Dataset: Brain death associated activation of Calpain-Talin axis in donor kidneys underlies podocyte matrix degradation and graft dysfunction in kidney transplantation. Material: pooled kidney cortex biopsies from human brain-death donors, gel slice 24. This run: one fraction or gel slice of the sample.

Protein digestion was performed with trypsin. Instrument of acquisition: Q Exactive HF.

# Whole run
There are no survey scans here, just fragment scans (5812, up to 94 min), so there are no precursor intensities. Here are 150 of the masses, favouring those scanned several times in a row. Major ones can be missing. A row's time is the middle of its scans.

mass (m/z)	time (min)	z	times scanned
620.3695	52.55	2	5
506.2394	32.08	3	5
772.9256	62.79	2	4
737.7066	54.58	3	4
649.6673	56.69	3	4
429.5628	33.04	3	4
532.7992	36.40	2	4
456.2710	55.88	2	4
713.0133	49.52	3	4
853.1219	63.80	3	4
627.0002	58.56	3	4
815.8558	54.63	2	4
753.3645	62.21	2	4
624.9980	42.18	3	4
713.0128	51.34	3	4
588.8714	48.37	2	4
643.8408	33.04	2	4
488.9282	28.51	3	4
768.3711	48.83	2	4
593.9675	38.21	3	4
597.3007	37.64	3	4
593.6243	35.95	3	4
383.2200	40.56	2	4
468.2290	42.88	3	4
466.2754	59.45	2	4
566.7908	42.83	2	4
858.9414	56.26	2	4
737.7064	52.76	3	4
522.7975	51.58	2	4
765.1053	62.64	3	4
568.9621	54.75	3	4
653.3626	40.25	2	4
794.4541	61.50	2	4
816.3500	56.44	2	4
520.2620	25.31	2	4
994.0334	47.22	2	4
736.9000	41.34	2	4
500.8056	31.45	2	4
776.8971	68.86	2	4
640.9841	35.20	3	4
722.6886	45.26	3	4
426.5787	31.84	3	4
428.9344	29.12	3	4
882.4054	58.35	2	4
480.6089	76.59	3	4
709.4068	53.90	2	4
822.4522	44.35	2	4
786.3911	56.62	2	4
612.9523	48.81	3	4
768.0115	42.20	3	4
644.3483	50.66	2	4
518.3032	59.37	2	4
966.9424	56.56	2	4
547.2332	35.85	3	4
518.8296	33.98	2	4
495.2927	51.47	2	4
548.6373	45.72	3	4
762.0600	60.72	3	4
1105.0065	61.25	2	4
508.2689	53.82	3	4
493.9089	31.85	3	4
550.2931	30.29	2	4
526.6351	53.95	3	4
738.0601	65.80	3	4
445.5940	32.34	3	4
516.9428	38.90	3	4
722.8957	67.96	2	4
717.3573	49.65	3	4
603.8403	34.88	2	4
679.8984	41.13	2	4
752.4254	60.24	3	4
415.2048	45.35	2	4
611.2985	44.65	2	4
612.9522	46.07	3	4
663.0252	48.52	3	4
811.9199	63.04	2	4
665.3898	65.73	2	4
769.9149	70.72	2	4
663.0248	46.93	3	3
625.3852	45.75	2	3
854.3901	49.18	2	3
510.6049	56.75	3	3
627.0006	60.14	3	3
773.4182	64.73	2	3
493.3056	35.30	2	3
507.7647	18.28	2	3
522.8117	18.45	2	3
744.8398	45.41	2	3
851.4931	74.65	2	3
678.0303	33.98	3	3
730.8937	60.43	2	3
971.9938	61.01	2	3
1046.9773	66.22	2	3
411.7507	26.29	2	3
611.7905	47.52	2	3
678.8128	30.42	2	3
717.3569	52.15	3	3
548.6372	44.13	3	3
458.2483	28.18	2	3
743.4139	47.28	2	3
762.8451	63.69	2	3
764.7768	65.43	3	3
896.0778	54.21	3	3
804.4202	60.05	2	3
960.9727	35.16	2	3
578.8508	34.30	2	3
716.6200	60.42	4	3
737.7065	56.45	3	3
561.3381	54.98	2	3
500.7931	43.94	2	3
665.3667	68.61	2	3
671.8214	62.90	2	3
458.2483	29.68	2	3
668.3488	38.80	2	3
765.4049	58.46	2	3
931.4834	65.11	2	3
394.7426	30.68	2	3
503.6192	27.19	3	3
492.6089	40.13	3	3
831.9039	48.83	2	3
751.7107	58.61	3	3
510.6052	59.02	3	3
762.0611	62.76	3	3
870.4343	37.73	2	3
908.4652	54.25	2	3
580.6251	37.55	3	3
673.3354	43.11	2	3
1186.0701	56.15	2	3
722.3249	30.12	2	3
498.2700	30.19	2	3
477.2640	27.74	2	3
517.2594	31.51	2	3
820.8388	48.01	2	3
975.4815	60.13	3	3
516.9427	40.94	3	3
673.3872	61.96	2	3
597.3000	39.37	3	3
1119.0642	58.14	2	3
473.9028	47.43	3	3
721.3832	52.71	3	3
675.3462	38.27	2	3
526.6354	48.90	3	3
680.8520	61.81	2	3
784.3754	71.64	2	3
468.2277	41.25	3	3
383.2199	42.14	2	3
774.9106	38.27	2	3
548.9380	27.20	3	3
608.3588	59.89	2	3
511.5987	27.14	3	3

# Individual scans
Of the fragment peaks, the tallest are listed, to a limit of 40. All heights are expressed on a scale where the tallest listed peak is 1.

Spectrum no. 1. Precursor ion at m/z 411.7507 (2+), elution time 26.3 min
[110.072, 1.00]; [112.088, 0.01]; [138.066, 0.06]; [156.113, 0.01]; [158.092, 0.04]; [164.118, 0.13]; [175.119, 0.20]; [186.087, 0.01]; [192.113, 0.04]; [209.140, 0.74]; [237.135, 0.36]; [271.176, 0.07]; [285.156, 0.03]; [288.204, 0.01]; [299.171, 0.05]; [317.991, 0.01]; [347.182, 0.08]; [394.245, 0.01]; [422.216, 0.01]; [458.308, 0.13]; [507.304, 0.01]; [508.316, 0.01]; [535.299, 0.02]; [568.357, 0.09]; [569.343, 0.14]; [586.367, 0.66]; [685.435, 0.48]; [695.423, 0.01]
Peptide call: HVQGILR (confidence 99%)
From: Putative small nuclear ribonucleoprotein G-like protein 15 (SNRPGP15, A8MWD9) (or a close relative)
Peak labels: y1+ (175.12); y2+ (288.20); y4+ (458.31); y5+ (586.37); y6+ (685.44); b2+ (237.14); b4+ (422.22); b5+ (535.30); y1-NH3+ (158.09); y2-NH3+ (271.18); y5-NH3+ (569.34); b3-H2O+ (347.18); a2+ (209.14); a5+ (507.30); internal QG (186.09); internal VQG (285.16); internal QGI (299.17); imm H (110.07); imm R-NH3 (112.09)

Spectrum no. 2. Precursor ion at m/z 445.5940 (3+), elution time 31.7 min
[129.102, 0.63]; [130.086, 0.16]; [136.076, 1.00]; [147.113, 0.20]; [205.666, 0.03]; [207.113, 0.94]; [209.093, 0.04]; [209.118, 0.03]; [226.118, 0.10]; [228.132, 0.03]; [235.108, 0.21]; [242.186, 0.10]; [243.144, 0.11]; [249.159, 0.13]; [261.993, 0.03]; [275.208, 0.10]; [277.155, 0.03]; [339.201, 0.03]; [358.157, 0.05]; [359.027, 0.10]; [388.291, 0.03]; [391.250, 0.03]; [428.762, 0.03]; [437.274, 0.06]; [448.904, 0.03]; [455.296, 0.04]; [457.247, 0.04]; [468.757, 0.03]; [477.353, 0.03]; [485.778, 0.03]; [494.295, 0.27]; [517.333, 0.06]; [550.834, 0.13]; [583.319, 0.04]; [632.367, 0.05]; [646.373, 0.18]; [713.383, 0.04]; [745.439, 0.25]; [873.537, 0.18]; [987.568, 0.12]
Peptide call: AYINKVEELKK (confidence 99%)
From: Acyl-CoA-binding protein (DBI, P07108)
Peak labels: y1+ (147.11); y2+ (275.21); y3+ (388.29); y4+ (517.33); y5+ (646.37); y6+ (745.44); y7+ (873.54); y7++ (437.27); y8+ (987.57); y8++ (494.30); y9++ (550.83); y10++ (632.37); b2+ (235.11); y1-H2O+ (129.10); y1-NH3+ (130.09); y7-NH3++ (428.76); y8-NH3++ (485.78); a2+ (207.11); internal IN (228.13); internal LK (242.19); internal NK (243.14); internal YI-CO (249.16); internal YI (277.16); internal VEE (358.16); internal INKV (455.30); imm Y (136.08)

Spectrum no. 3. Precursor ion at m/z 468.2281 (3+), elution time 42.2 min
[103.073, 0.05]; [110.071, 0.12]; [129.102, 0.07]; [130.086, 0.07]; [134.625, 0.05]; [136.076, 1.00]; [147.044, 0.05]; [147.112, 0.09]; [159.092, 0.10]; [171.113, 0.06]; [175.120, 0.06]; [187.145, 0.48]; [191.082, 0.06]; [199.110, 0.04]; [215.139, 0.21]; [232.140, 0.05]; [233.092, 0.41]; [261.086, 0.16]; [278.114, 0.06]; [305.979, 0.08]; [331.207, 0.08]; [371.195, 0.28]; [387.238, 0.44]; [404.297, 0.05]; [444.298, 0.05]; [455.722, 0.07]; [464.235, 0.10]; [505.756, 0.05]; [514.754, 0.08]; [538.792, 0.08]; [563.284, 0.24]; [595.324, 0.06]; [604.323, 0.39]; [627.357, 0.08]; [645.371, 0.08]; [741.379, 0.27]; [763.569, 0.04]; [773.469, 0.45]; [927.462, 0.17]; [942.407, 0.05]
Peptide call: YNPTWHC(cam)IVGR (confidence 99%)
From: Dynein light chain 1, cytoplasmic (DYNLL1, P63167) (or a close relative)
Peak labels: y1+ (175.12); y2+ (232.14); y3+ (331.21); y4+ (444.30); y5+ (604.32); y6+ (741.38); y6++ (371.20); y7+ (927.46); y7++ (464.24); y8++ (514.75); y9++ (563.28); b2+ (278.11); y7-NH3++ (455.72); y8-H2O++ (505.76); b2-NH3+ (261.09); imm H (110.07); imm Y (136.08); imm W (159.09)

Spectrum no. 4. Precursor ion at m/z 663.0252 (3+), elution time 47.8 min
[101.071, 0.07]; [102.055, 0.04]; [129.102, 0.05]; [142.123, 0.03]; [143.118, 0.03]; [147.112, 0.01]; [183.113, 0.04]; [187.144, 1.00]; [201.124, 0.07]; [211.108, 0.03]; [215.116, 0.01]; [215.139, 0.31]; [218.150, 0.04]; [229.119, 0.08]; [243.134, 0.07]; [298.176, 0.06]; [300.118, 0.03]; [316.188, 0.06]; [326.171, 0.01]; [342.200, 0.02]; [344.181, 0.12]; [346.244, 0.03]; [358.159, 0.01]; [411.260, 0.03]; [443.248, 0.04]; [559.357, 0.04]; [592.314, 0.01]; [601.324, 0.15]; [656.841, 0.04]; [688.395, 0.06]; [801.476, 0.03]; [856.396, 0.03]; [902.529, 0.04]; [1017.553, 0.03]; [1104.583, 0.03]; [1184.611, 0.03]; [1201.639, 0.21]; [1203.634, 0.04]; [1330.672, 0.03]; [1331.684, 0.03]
Peptide call: TITLEVEPSDTIENVKAK (confidence 99%)
From: Ubiquitin-ribosomal protein eS31 fusion protein (RPS27A, P62979) (or a close relative)
Peak labels: y1+ (147.11); y2+ (218.15); y3+ (346.24); y5+ (559.36); y6+ (688.40); y7+ (801.48); y8+ (902.53); y9+ (1017.55); y10+ (1104.58); y11+ (1201.64); y11++ (601.32); y12+ (1330.67); b2+ (215.14); b3+ (316.19); y1-H2O+ (129.10); y2-NH3+ (201.12); y8-NH3++ (443.25); y11-NH3+ (1184.61); y11-H2O++ (592.31); y12-H2O++ (656.84); b3-H2O+ (298.18); b4-H2O+ (411.26); a2+ (187.14); internal EV-H2O (211.11); internal EV (229.12); internal LE (243.13); internal PSD (300.12); internal VEP (326.17); internal LEV (342.20); internal TLE (344.18); internal EVE (358.16); imm E (102.06); y12+ 13C (1331.68)

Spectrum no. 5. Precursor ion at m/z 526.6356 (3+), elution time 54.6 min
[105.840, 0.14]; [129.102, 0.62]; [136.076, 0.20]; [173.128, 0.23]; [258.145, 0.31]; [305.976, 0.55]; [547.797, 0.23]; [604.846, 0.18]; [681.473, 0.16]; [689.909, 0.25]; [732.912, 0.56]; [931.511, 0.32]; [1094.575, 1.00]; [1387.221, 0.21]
Peptide call: ISGLIYEETRGVLK (confidence 90%)
From: Histone H4 (H4C1, P62805)
Peak labels: y8+ (931.51); y9+ (1094.58); y9++ (547.80); y13++ (732.91); b3+ (258.15); y1-H2O+ (129.10); a2+ (173.13); imm Y (136.08)

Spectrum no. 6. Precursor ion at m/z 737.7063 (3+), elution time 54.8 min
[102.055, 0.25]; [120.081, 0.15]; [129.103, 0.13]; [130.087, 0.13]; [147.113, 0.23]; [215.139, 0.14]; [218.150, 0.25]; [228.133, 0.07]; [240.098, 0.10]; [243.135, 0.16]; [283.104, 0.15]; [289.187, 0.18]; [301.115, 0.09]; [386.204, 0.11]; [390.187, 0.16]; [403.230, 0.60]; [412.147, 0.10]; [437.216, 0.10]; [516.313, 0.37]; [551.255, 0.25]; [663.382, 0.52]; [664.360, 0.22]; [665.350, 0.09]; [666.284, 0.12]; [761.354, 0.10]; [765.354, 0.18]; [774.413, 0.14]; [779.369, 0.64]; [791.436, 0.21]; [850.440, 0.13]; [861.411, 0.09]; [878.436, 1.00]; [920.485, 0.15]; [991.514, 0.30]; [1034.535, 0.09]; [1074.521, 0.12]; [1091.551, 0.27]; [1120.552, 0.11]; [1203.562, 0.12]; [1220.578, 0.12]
Peptide call: LGEHNIDVLEGNEQFINAAK (confidence 99%)
From: Trypsin (P00761, Sus scrofa), a common contaminant
Peak labels: y1+ (147.11); y2+ (218.15); y3+ (289.19); y4+ (403.23); y5+ (516.31); y6+ (663.38); y7+ (791.44); y8+ (920.49); y9+ (1034.54); y10+ (1091.55); y11+ (1220.58); b4+ (437.22); b5+ (551.26); b7+ (779.37); b7++ (390.19); b8+ (878.44); b9+ (991.51); b10+ (1120.55); y1-H2O+ (129.10); y1-NH3+ (130.09); y4-NH3+ (386.20); y7-NH3+ (774.41); y10-NH3+ (1074.52); y11-NH3+ (1203.56); b7-H2O+ (761.35); b8-NH3+ (861.41); a8+ (850.44); internal LE-CO (215.14); internal NI (228.13); internal LE (243.14); internal EGN-H2O (283.10); internal EGN (301.12); imm E (102.06); imm F (120.08)

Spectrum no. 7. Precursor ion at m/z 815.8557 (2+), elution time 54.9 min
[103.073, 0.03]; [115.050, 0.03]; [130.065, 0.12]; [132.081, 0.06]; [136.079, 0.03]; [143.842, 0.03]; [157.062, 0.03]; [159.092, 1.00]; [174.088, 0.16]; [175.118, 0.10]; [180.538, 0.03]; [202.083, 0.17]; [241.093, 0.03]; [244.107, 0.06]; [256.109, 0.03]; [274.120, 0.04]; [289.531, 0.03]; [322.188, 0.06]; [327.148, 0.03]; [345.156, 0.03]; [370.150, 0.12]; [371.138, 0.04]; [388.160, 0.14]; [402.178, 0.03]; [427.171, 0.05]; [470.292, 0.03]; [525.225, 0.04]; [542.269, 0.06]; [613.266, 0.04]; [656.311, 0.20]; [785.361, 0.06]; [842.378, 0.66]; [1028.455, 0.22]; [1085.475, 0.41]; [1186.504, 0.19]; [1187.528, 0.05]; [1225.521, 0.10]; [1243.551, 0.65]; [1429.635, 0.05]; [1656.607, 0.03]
Peptide call: NSWGTGWGENGYFR (confidence 99%)
From: Dipeptidyl peptidase 1 (CTSC, P53634)
Peak labels: y1+ (175.12); y2+ (322.19); y4+ (542.27); y5+ (656.31); y6+ (785.36); y7+ (842.38); y8+ (1028.46); y9+ (1085.48); y11+ (1243.55); y12+ (1429.64); b2+ (202.08); b3+ (388.16); y11-H2O+ (1225.52); y11-H2O++ (613.27); b3-H2O+ (370.15); b3-NH3+ (371.14); b4-H2O+ (427.17); a2+ (174.09); internal WG (244.11); internal SW-H2O (256.11); internal SW (274.12); internal WGT (345.16); internal WGTG (402.18); imm W (159.09)

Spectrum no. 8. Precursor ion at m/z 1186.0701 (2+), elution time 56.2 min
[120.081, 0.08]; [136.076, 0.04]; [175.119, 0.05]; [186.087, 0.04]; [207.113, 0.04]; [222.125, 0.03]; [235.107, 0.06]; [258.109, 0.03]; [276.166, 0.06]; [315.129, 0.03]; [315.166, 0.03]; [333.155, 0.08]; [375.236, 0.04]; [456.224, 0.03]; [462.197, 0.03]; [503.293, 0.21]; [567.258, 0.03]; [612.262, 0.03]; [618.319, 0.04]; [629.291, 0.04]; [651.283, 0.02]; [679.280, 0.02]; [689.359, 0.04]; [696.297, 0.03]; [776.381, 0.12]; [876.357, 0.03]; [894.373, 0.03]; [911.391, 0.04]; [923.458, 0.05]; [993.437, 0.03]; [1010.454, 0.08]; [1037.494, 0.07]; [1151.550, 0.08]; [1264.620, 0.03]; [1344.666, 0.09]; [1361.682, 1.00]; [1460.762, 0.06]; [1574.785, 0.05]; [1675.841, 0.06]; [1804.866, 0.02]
Peptide call: YAFGQETNVPLNNFSADQVTR (confidence 99%)
From: NADH dehydrogenase [ubiquinone] 1 alpha subcomplex subunit 2 (NDUFA2, O43678)
Peak labels: y1+ (175.12); y2+ (276.17); y3+ (375.24); y4+ (503.29); y5+ (618.32); y6+ (689.36); y7+ (776.38); y8+ (923.46); y9+ (1037.49); y10+ (1151.55); y11+ (1264.62); y12+ (1361.68); y13+ (1460.76); y14+ (1574.79); y15+ (1675.84); y16+ (1804.87); b2+ (235.11); b5+ (567.26); b6+ (696.30); b8+ (911.39); b9+ (1010.45); y12-NH3+ (1344.67); b6-NH3+ (679.28); b8-NH3+ (894.37); b9-NH3+ (993.44); a2+ (207.11); internal GQ (186.09); internal QE (258.11); internal GQE (315.13); internal TNV (315.17); internal FGQ (333.16); internal FGQE (462.20); imm F (120.08); imm Y (136.08)

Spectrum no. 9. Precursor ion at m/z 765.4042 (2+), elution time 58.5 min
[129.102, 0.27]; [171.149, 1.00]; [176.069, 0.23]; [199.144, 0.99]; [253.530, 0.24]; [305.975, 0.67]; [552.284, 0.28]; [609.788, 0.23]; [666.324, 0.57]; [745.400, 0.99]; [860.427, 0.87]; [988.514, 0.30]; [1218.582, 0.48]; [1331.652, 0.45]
Peptide call: VVLDDKDYFLFR (confidence 99%)
From: 10 kDa heat shock protein, mitochondrial (HSPE1, P61604)
Peak labels: y5+ (745.40); y6+ (860.43); y7+ (988.51); y8++ (552.28); y9+ (1218.58); y9++ (609.79); y10+ (1331.65); y10++ (666.32); b2+ (199.14); a2+ (171.15)

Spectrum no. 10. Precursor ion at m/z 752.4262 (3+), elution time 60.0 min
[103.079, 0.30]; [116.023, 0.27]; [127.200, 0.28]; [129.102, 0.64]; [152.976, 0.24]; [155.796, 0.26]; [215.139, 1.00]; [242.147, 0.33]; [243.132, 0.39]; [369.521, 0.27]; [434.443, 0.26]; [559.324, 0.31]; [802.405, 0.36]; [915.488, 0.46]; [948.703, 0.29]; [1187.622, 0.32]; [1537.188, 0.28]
Peptide call: ELIQKELTIGSKLQDAEIAR (confidence 90%)
From: Protein S100-A6 (S100A6, P06703)
Peak labels: y5+ (559.32); y7+ (802.41); y8+ (915.49); y11+ (1187.62); b2+ (243.13); a2+ (215.14); internal IQ (242.15)

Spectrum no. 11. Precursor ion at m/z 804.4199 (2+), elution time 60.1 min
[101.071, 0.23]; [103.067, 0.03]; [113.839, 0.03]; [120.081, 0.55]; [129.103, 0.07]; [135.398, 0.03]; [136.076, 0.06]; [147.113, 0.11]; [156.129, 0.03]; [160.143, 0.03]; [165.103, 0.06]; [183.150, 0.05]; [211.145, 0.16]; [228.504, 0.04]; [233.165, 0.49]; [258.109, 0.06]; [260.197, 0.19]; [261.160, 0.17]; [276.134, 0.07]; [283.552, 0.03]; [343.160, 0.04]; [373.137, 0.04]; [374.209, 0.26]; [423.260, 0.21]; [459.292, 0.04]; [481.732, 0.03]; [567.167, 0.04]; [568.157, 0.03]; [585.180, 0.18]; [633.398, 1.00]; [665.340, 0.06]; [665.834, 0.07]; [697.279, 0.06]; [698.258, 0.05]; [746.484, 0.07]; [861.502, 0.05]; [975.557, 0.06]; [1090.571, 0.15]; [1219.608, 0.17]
Peptide call: LFQEDNDIPLYLK (confidence 99%)
From: Cytochrome c oxidase subunit 7A1, mitochondrial (COX7A1, P24310)
Peak labels: y1+ (147.11); y2+ (260.20); y3+ (423.26); y5+ (633.40); y6+ (746.48); y7+ (861.50); y8+ (975.56); y9+ (1090.57); y10+ (1219.61); b2+ (261.16); y1-H2O+ (129.10); y11-H2O++ (665.34); y11-NH3++ (665.83); a2+ (233.17); internal IP-CO (183.15); internal IP (211.15); internal QE (258.11); internal FQ (276.13); internal NDI (343.16); internal QED (373.14); internal PLY (374.21); imm Q (101.07); imm F (120.08); imm Y (136.08)

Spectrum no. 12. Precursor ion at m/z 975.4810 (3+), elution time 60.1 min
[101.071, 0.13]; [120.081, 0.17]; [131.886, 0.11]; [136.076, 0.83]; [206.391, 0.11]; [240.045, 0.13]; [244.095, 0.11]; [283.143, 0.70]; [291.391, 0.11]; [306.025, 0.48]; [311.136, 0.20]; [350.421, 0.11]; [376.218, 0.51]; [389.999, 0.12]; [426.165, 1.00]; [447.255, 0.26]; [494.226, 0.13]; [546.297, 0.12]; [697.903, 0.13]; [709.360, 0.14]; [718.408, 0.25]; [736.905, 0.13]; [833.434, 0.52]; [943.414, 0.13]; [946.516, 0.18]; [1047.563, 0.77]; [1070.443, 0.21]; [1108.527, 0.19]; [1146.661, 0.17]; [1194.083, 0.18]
Peptide call: YFDLGLPNRDQTDDQVTIDSALATQK (confidence 90%)
From: Isocitrate dehydrogenase [NADP], mitochondrial (IDH2, P48735)
Peak labels: y3+ (376.22); y4+ (447.26); y7+ (718.41); y8+ (833.43); y9+ (946.52); y10+ (1047.56); b2+ (311.14); b3+ (426.17); b6+ (709.36); a2+ (283.14); imm Q (101.07); imm F (120.08); imm Y (136.08)

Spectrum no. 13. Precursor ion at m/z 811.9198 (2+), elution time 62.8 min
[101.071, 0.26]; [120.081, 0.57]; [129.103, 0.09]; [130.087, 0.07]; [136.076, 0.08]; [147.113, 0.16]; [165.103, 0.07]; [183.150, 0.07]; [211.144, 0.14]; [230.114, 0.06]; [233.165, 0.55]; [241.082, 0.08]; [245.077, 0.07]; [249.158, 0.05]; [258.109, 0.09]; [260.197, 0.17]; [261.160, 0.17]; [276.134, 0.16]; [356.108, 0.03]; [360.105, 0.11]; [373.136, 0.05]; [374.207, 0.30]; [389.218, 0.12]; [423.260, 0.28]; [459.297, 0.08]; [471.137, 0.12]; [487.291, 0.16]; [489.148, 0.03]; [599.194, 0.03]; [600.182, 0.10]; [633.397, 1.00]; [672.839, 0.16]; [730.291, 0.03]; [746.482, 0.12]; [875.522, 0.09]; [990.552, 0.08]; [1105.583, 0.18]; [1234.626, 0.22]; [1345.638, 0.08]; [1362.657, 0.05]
Peptide call: LFQEDDEIPLYLK (confidence 99%)
From: Cytochrome c oxidase subunit 7A2, mitochondrial (COX7A2, P14406)
Peak labels: y1+ (147.11); y2+ (260.20); y3+ (423.26); y5+ (633.40); y6+ (746.48); y7+ (875.52); y8+ (990.55); y9+ (1105.58); y10+ (1234.63); b2+ (261.16); b3+ (389.22); y1-H2O+ (129.10); y1-NH3+ (130.09); y11-H2O++ (672.84); b11-H2O+ (1345.64); a2+ (233.17); internal IP-CO (183.15); internal IP (211.14); internal QE-CO (230.11); internal ED (245.08); internal QE (258.11); internal FQ (276.13); internal EDD (360.11); internal QED (373.14); internal PLY (374.21); internal IPLY (487.29); internal EDDE (489.15); imm Q (101.07); imm F (120.08); imm Y (136.08)

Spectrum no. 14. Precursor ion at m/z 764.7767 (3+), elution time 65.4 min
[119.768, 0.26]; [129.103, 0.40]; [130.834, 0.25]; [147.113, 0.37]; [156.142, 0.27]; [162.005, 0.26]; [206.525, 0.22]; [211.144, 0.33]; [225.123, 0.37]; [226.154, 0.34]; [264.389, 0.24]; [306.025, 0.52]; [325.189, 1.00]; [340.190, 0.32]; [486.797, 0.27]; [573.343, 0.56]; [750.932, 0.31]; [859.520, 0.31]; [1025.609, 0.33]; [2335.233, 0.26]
Peptide call: (ac)-SLPLNPKPFLNGLTGKPVMVK (confidence 90%)
From: Small nuclear ribonucleoprotein F (SNRPF, P62306)
Peak labels: y1+ (147.11); y5+ (573.34); y8+ (859.52); y9++ (486.80); y14++ (750.93); y19++ (1025.61); b3+ (340.19); y1-H2O+ (129.10); b2-H2O+ (225.12); internal PLN (325.19)

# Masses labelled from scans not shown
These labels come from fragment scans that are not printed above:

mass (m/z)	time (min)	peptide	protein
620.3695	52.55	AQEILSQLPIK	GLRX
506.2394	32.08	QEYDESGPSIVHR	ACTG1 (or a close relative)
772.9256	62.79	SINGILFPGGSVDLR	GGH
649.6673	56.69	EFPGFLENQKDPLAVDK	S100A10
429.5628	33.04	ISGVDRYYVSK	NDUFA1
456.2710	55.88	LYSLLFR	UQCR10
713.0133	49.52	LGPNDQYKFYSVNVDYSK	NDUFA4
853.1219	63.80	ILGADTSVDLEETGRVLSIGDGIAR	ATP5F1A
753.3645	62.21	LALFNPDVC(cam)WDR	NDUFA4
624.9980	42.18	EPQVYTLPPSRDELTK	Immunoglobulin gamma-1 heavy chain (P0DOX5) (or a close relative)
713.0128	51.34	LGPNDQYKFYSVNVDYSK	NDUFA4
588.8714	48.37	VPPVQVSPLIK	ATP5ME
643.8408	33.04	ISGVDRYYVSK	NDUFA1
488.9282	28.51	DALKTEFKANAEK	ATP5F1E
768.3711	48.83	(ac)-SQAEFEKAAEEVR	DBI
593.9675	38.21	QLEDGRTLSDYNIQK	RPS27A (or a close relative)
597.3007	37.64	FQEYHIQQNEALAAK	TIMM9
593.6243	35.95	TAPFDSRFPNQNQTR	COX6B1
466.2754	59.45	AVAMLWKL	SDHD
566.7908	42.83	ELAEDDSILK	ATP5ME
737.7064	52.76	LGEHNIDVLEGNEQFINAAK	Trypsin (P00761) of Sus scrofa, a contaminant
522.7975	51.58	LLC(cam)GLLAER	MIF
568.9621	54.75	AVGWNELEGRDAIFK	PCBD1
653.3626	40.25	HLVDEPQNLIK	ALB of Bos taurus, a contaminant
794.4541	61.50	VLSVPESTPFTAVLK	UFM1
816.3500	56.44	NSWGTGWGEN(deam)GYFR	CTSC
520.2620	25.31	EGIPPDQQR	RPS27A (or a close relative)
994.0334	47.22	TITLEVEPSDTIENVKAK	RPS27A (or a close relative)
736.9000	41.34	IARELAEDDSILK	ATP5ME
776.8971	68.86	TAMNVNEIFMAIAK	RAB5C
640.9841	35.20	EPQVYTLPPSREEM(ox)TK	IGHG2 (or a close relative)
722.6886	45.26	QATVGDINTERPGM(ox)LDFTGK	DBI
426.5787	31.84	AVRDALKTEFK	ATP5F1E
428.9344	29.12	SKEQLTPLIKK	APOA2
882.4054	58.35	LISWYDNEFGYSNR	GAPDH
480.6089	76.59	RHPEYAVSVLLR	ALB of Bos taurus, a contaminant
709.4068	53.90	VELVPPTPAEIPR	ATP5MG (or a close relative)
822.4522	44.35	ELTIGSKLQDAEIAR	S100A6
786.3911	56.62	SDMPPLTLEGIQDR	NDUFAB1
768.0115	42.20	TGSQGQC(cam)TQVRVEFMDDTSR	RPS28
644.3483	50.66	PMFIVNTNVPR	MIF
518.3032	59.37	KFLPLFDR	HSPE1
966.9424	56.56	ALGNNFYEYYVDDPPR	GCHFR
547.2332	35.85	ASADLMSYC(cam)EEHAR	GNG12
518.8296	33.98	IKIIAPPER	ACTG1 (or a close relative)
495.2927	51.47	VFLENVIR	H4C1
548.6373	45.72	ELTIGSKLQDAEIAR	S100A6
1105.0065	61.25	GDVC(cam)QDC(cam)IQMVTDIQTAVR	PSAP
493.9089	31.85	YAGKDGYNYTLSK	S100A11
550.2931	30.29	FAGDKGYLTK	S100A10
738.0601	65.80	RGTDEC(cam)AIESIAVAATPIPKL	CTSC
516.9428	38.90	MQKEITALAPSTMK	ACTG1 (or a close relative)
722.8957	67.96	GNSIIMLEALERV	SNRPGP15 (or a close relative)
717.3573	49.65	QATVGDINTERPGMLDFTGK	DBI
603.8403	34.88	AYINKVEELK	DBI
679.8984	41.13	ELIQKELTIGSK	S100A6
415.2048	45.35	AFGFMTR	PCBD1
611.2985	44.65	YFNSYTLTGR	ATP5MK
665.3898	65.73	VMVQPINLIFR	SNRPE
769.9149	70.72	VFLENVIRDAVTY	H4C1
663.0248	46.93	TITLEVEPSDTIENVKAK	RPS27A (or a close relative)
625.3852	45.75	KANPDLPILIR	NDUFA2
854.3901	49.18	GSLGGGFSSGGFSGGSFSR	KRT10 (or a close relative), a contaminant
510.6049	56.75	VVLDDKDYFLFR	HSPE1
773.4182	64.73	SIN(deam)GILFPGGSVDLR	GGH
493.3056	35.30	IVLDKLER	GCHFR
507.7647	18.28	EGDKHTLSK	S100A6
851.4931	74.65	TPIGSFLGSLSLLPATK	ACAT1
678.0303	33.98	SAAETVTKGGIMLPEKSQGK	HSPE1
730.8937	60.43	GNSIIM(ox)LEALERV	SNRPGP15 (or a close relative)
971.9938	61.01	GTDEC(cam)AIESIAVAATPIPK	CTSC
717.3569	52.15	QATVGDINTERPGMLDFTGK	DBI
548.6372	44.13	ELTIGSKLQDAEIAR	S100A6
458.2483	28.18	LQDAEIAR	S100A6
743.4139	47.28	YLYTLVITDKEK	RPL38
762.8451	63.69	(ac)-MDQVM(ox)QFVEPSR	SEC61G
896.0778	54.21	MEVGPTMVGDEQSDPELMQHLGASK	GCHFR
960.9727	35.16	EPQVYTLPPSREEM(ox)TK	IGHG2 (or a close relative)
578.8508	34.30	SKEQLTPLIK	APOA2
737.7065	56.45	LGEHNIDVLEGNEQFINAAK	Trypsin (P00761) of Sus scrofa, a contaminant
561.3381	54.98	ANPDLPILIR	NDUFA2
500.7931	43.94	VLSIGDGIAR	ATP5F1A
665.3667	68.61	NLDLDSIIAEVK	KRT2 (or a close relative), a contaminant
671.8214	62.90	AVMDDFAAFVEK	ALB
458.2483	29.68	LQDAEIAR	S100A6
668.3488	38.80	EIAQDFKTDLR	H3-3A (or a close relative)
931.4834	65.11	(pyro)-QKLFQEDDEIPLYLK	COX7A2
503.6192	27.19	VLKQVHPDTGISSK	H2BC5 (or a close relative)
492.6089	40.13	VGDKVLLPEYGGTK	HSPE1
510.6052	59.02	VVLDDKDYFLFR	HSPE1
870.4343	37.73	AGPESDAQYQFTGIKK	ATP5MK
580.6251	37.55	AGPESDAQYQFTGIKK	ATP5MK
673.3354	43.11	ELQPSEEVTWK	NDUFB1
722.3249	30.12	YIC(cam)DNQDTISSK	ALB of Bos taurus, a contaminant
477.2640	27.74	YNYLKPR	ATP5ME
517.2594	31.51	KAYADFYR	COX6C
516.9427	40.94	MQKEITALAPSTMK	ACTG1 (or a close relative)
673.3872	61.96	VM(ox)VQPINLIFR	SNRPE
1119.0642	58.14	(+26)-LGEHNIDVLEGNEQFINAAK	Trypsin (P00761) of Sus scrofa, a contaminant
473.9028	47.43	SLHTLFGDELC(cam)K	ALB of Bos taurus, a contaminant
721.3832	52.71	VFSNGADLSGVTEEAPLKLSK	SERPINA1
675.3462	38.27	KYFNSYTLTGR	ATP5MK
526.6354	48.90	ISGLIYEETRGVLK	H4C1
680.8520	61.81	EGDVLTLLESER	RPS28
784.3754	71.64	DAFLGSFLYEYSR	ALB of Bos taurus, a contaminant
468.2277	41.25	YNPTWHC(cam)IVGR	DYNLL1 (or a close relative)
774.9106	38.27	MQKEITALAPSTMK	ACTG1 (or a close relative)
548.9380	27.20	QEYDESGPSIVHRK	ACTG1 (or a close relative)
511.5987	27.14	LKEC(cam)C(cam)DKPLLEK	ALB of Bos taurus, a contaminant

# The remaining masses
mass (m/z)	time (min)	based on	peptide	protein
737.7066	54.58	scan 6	LGEHNIDVLEGNEQFINAAK	Trypsin (P00761) of Sus scrofa, a contaminant
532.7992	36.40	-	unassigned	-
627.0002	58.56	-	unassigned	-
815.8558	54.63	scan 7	NSWGTGWGENGYFR	CTSC
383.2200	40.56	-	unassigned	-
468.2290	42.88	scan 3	YNPTWHC(cam)IVGR	DYNLL1 (or a close relative)
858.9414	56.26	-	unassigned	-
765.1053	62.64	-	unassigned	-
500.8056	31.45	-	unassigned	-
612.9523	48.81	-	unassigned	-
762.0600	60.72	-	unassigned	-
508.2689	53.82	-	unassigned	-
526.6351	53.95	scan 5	ISGLIYEETRGVLK	H4C1
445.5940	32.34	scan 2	AYINKVEELKK	DBI
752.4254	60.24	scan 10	ELIQKELTIGSKLQDAEIAR	S100A6
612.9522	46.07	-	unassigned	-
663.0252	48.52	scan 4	TITLEVEPSDTIENVKAK	RPS27A (or a close relative)
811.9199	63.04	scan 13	LFQEDDEIPLYLK	COX7A2
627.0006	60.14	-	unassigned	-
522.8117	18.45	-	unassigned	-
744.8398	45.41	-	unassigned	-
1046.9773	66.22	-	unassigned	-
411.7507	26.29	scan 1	HVQGILR	SNRPGP15 (or a close relative)
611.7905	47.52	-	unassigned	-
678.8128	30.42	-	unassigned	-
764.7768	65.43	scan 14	(ac)-SLPLNPKPFLNGLTGKPVMVK	SNRPF
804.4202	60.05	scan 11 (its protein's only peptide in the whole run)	LFQEDNDIPLYLK	COX7A1 (rests on one peptide)
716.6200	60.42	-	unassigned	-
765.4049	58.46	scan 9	VVLDDKDYFLFR	HSPE1
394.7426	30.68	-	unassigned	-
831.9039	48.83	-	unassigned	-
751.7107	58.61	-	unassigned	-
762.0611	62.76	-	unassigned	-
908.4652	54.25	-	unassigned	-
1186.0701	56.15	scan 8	YAFGQETNVPLNNFSADQVTR	NDUFA2
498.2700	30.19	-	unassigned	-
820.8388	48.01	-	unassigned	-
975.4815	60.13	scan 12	YFDLGLPNRDQTDDQVTIDSALATQK	IDH2
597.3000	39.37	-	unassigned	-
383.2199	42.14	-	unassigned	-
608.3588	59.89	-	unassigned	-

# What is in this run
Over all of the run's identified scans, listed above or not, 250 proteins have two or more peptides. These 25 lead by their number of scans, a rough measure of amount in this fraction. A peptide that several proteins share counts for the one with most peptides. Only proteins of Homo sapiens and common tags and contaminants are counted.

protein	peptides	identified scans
Ubiquitin-ribosomal protein eS31 fusion protein (RPS27A, P62979) (or a close relative)	10	106
10 kDa heat shock protein, mitochondrial (HSPE1, P61604)	18	80
Protein S100-A6 (S100A6, P06703)	15	76
Actin, cytoplasmic 2 (ACTG1, P63261)	24	63
ATP synthase F(0) complex subunit g, mitochondrial (ATP5MG, O75964)	10	56
ATP synthase F(0) complex subunit e, mitochondrial (ATP5ME, P56385)	10	50
Acyl-CoA-binding protein (DBI, P07108)	9	49
Albumin (ALB, P02769, Bos taurus), a common contaminant	23	47
Glutaredoxin-1 (GLRX, P35754)	8	37
Albumin (ALB, P02768)	23	36
Trypsin (P00761, Sus scrofa), a common contaminant	5	33
Keratin, type I cytoskeletal 10 (KRT10, P13645), a common contaminant	26	31
Keratin, type II cytoskeletal 1 (KRT1, P04264), a common contaminant	23	30
Guanine nucleotide-binding protein G(I)/G(S)/G(O) subunit gamma-12 (GNG12, Q9UBI6)	6	30
Keratin, type II cytoskeletal 2 epidermal (KRT2, P35908), a common contaminant	22	27
Cytochrome c oxidase subunit 6B1 (COX6B1, P14854)	10	26
Prosaposin (PSAP, P07602)	13	25
ATP synthase F(0) complex subunit k, mitochondrial (ATP5MK, Q96IX5)	6	25
Dipeptidyl peptidase 1 (CTSC, P53634)	5	25
ATP synthase F(1) complex subunit alpha, mitochondrial (ATP5F1A, P25705)	13	24
Histone H4 (H4C1, P62805)	8	24
Ubiquitin-like protein NEDD8 (NEDD8, Q15843)	6	24
Small ribosomal subunit protein eS28 (RPS28, P62857)	10	23
GTP cyclohydrolase 1 feedback regulatory protein (GCHFR, P30047)	5	23
ATP synthase F(0) complex subunit j, mitochondrial (ATP5MJ, P56378)	4	22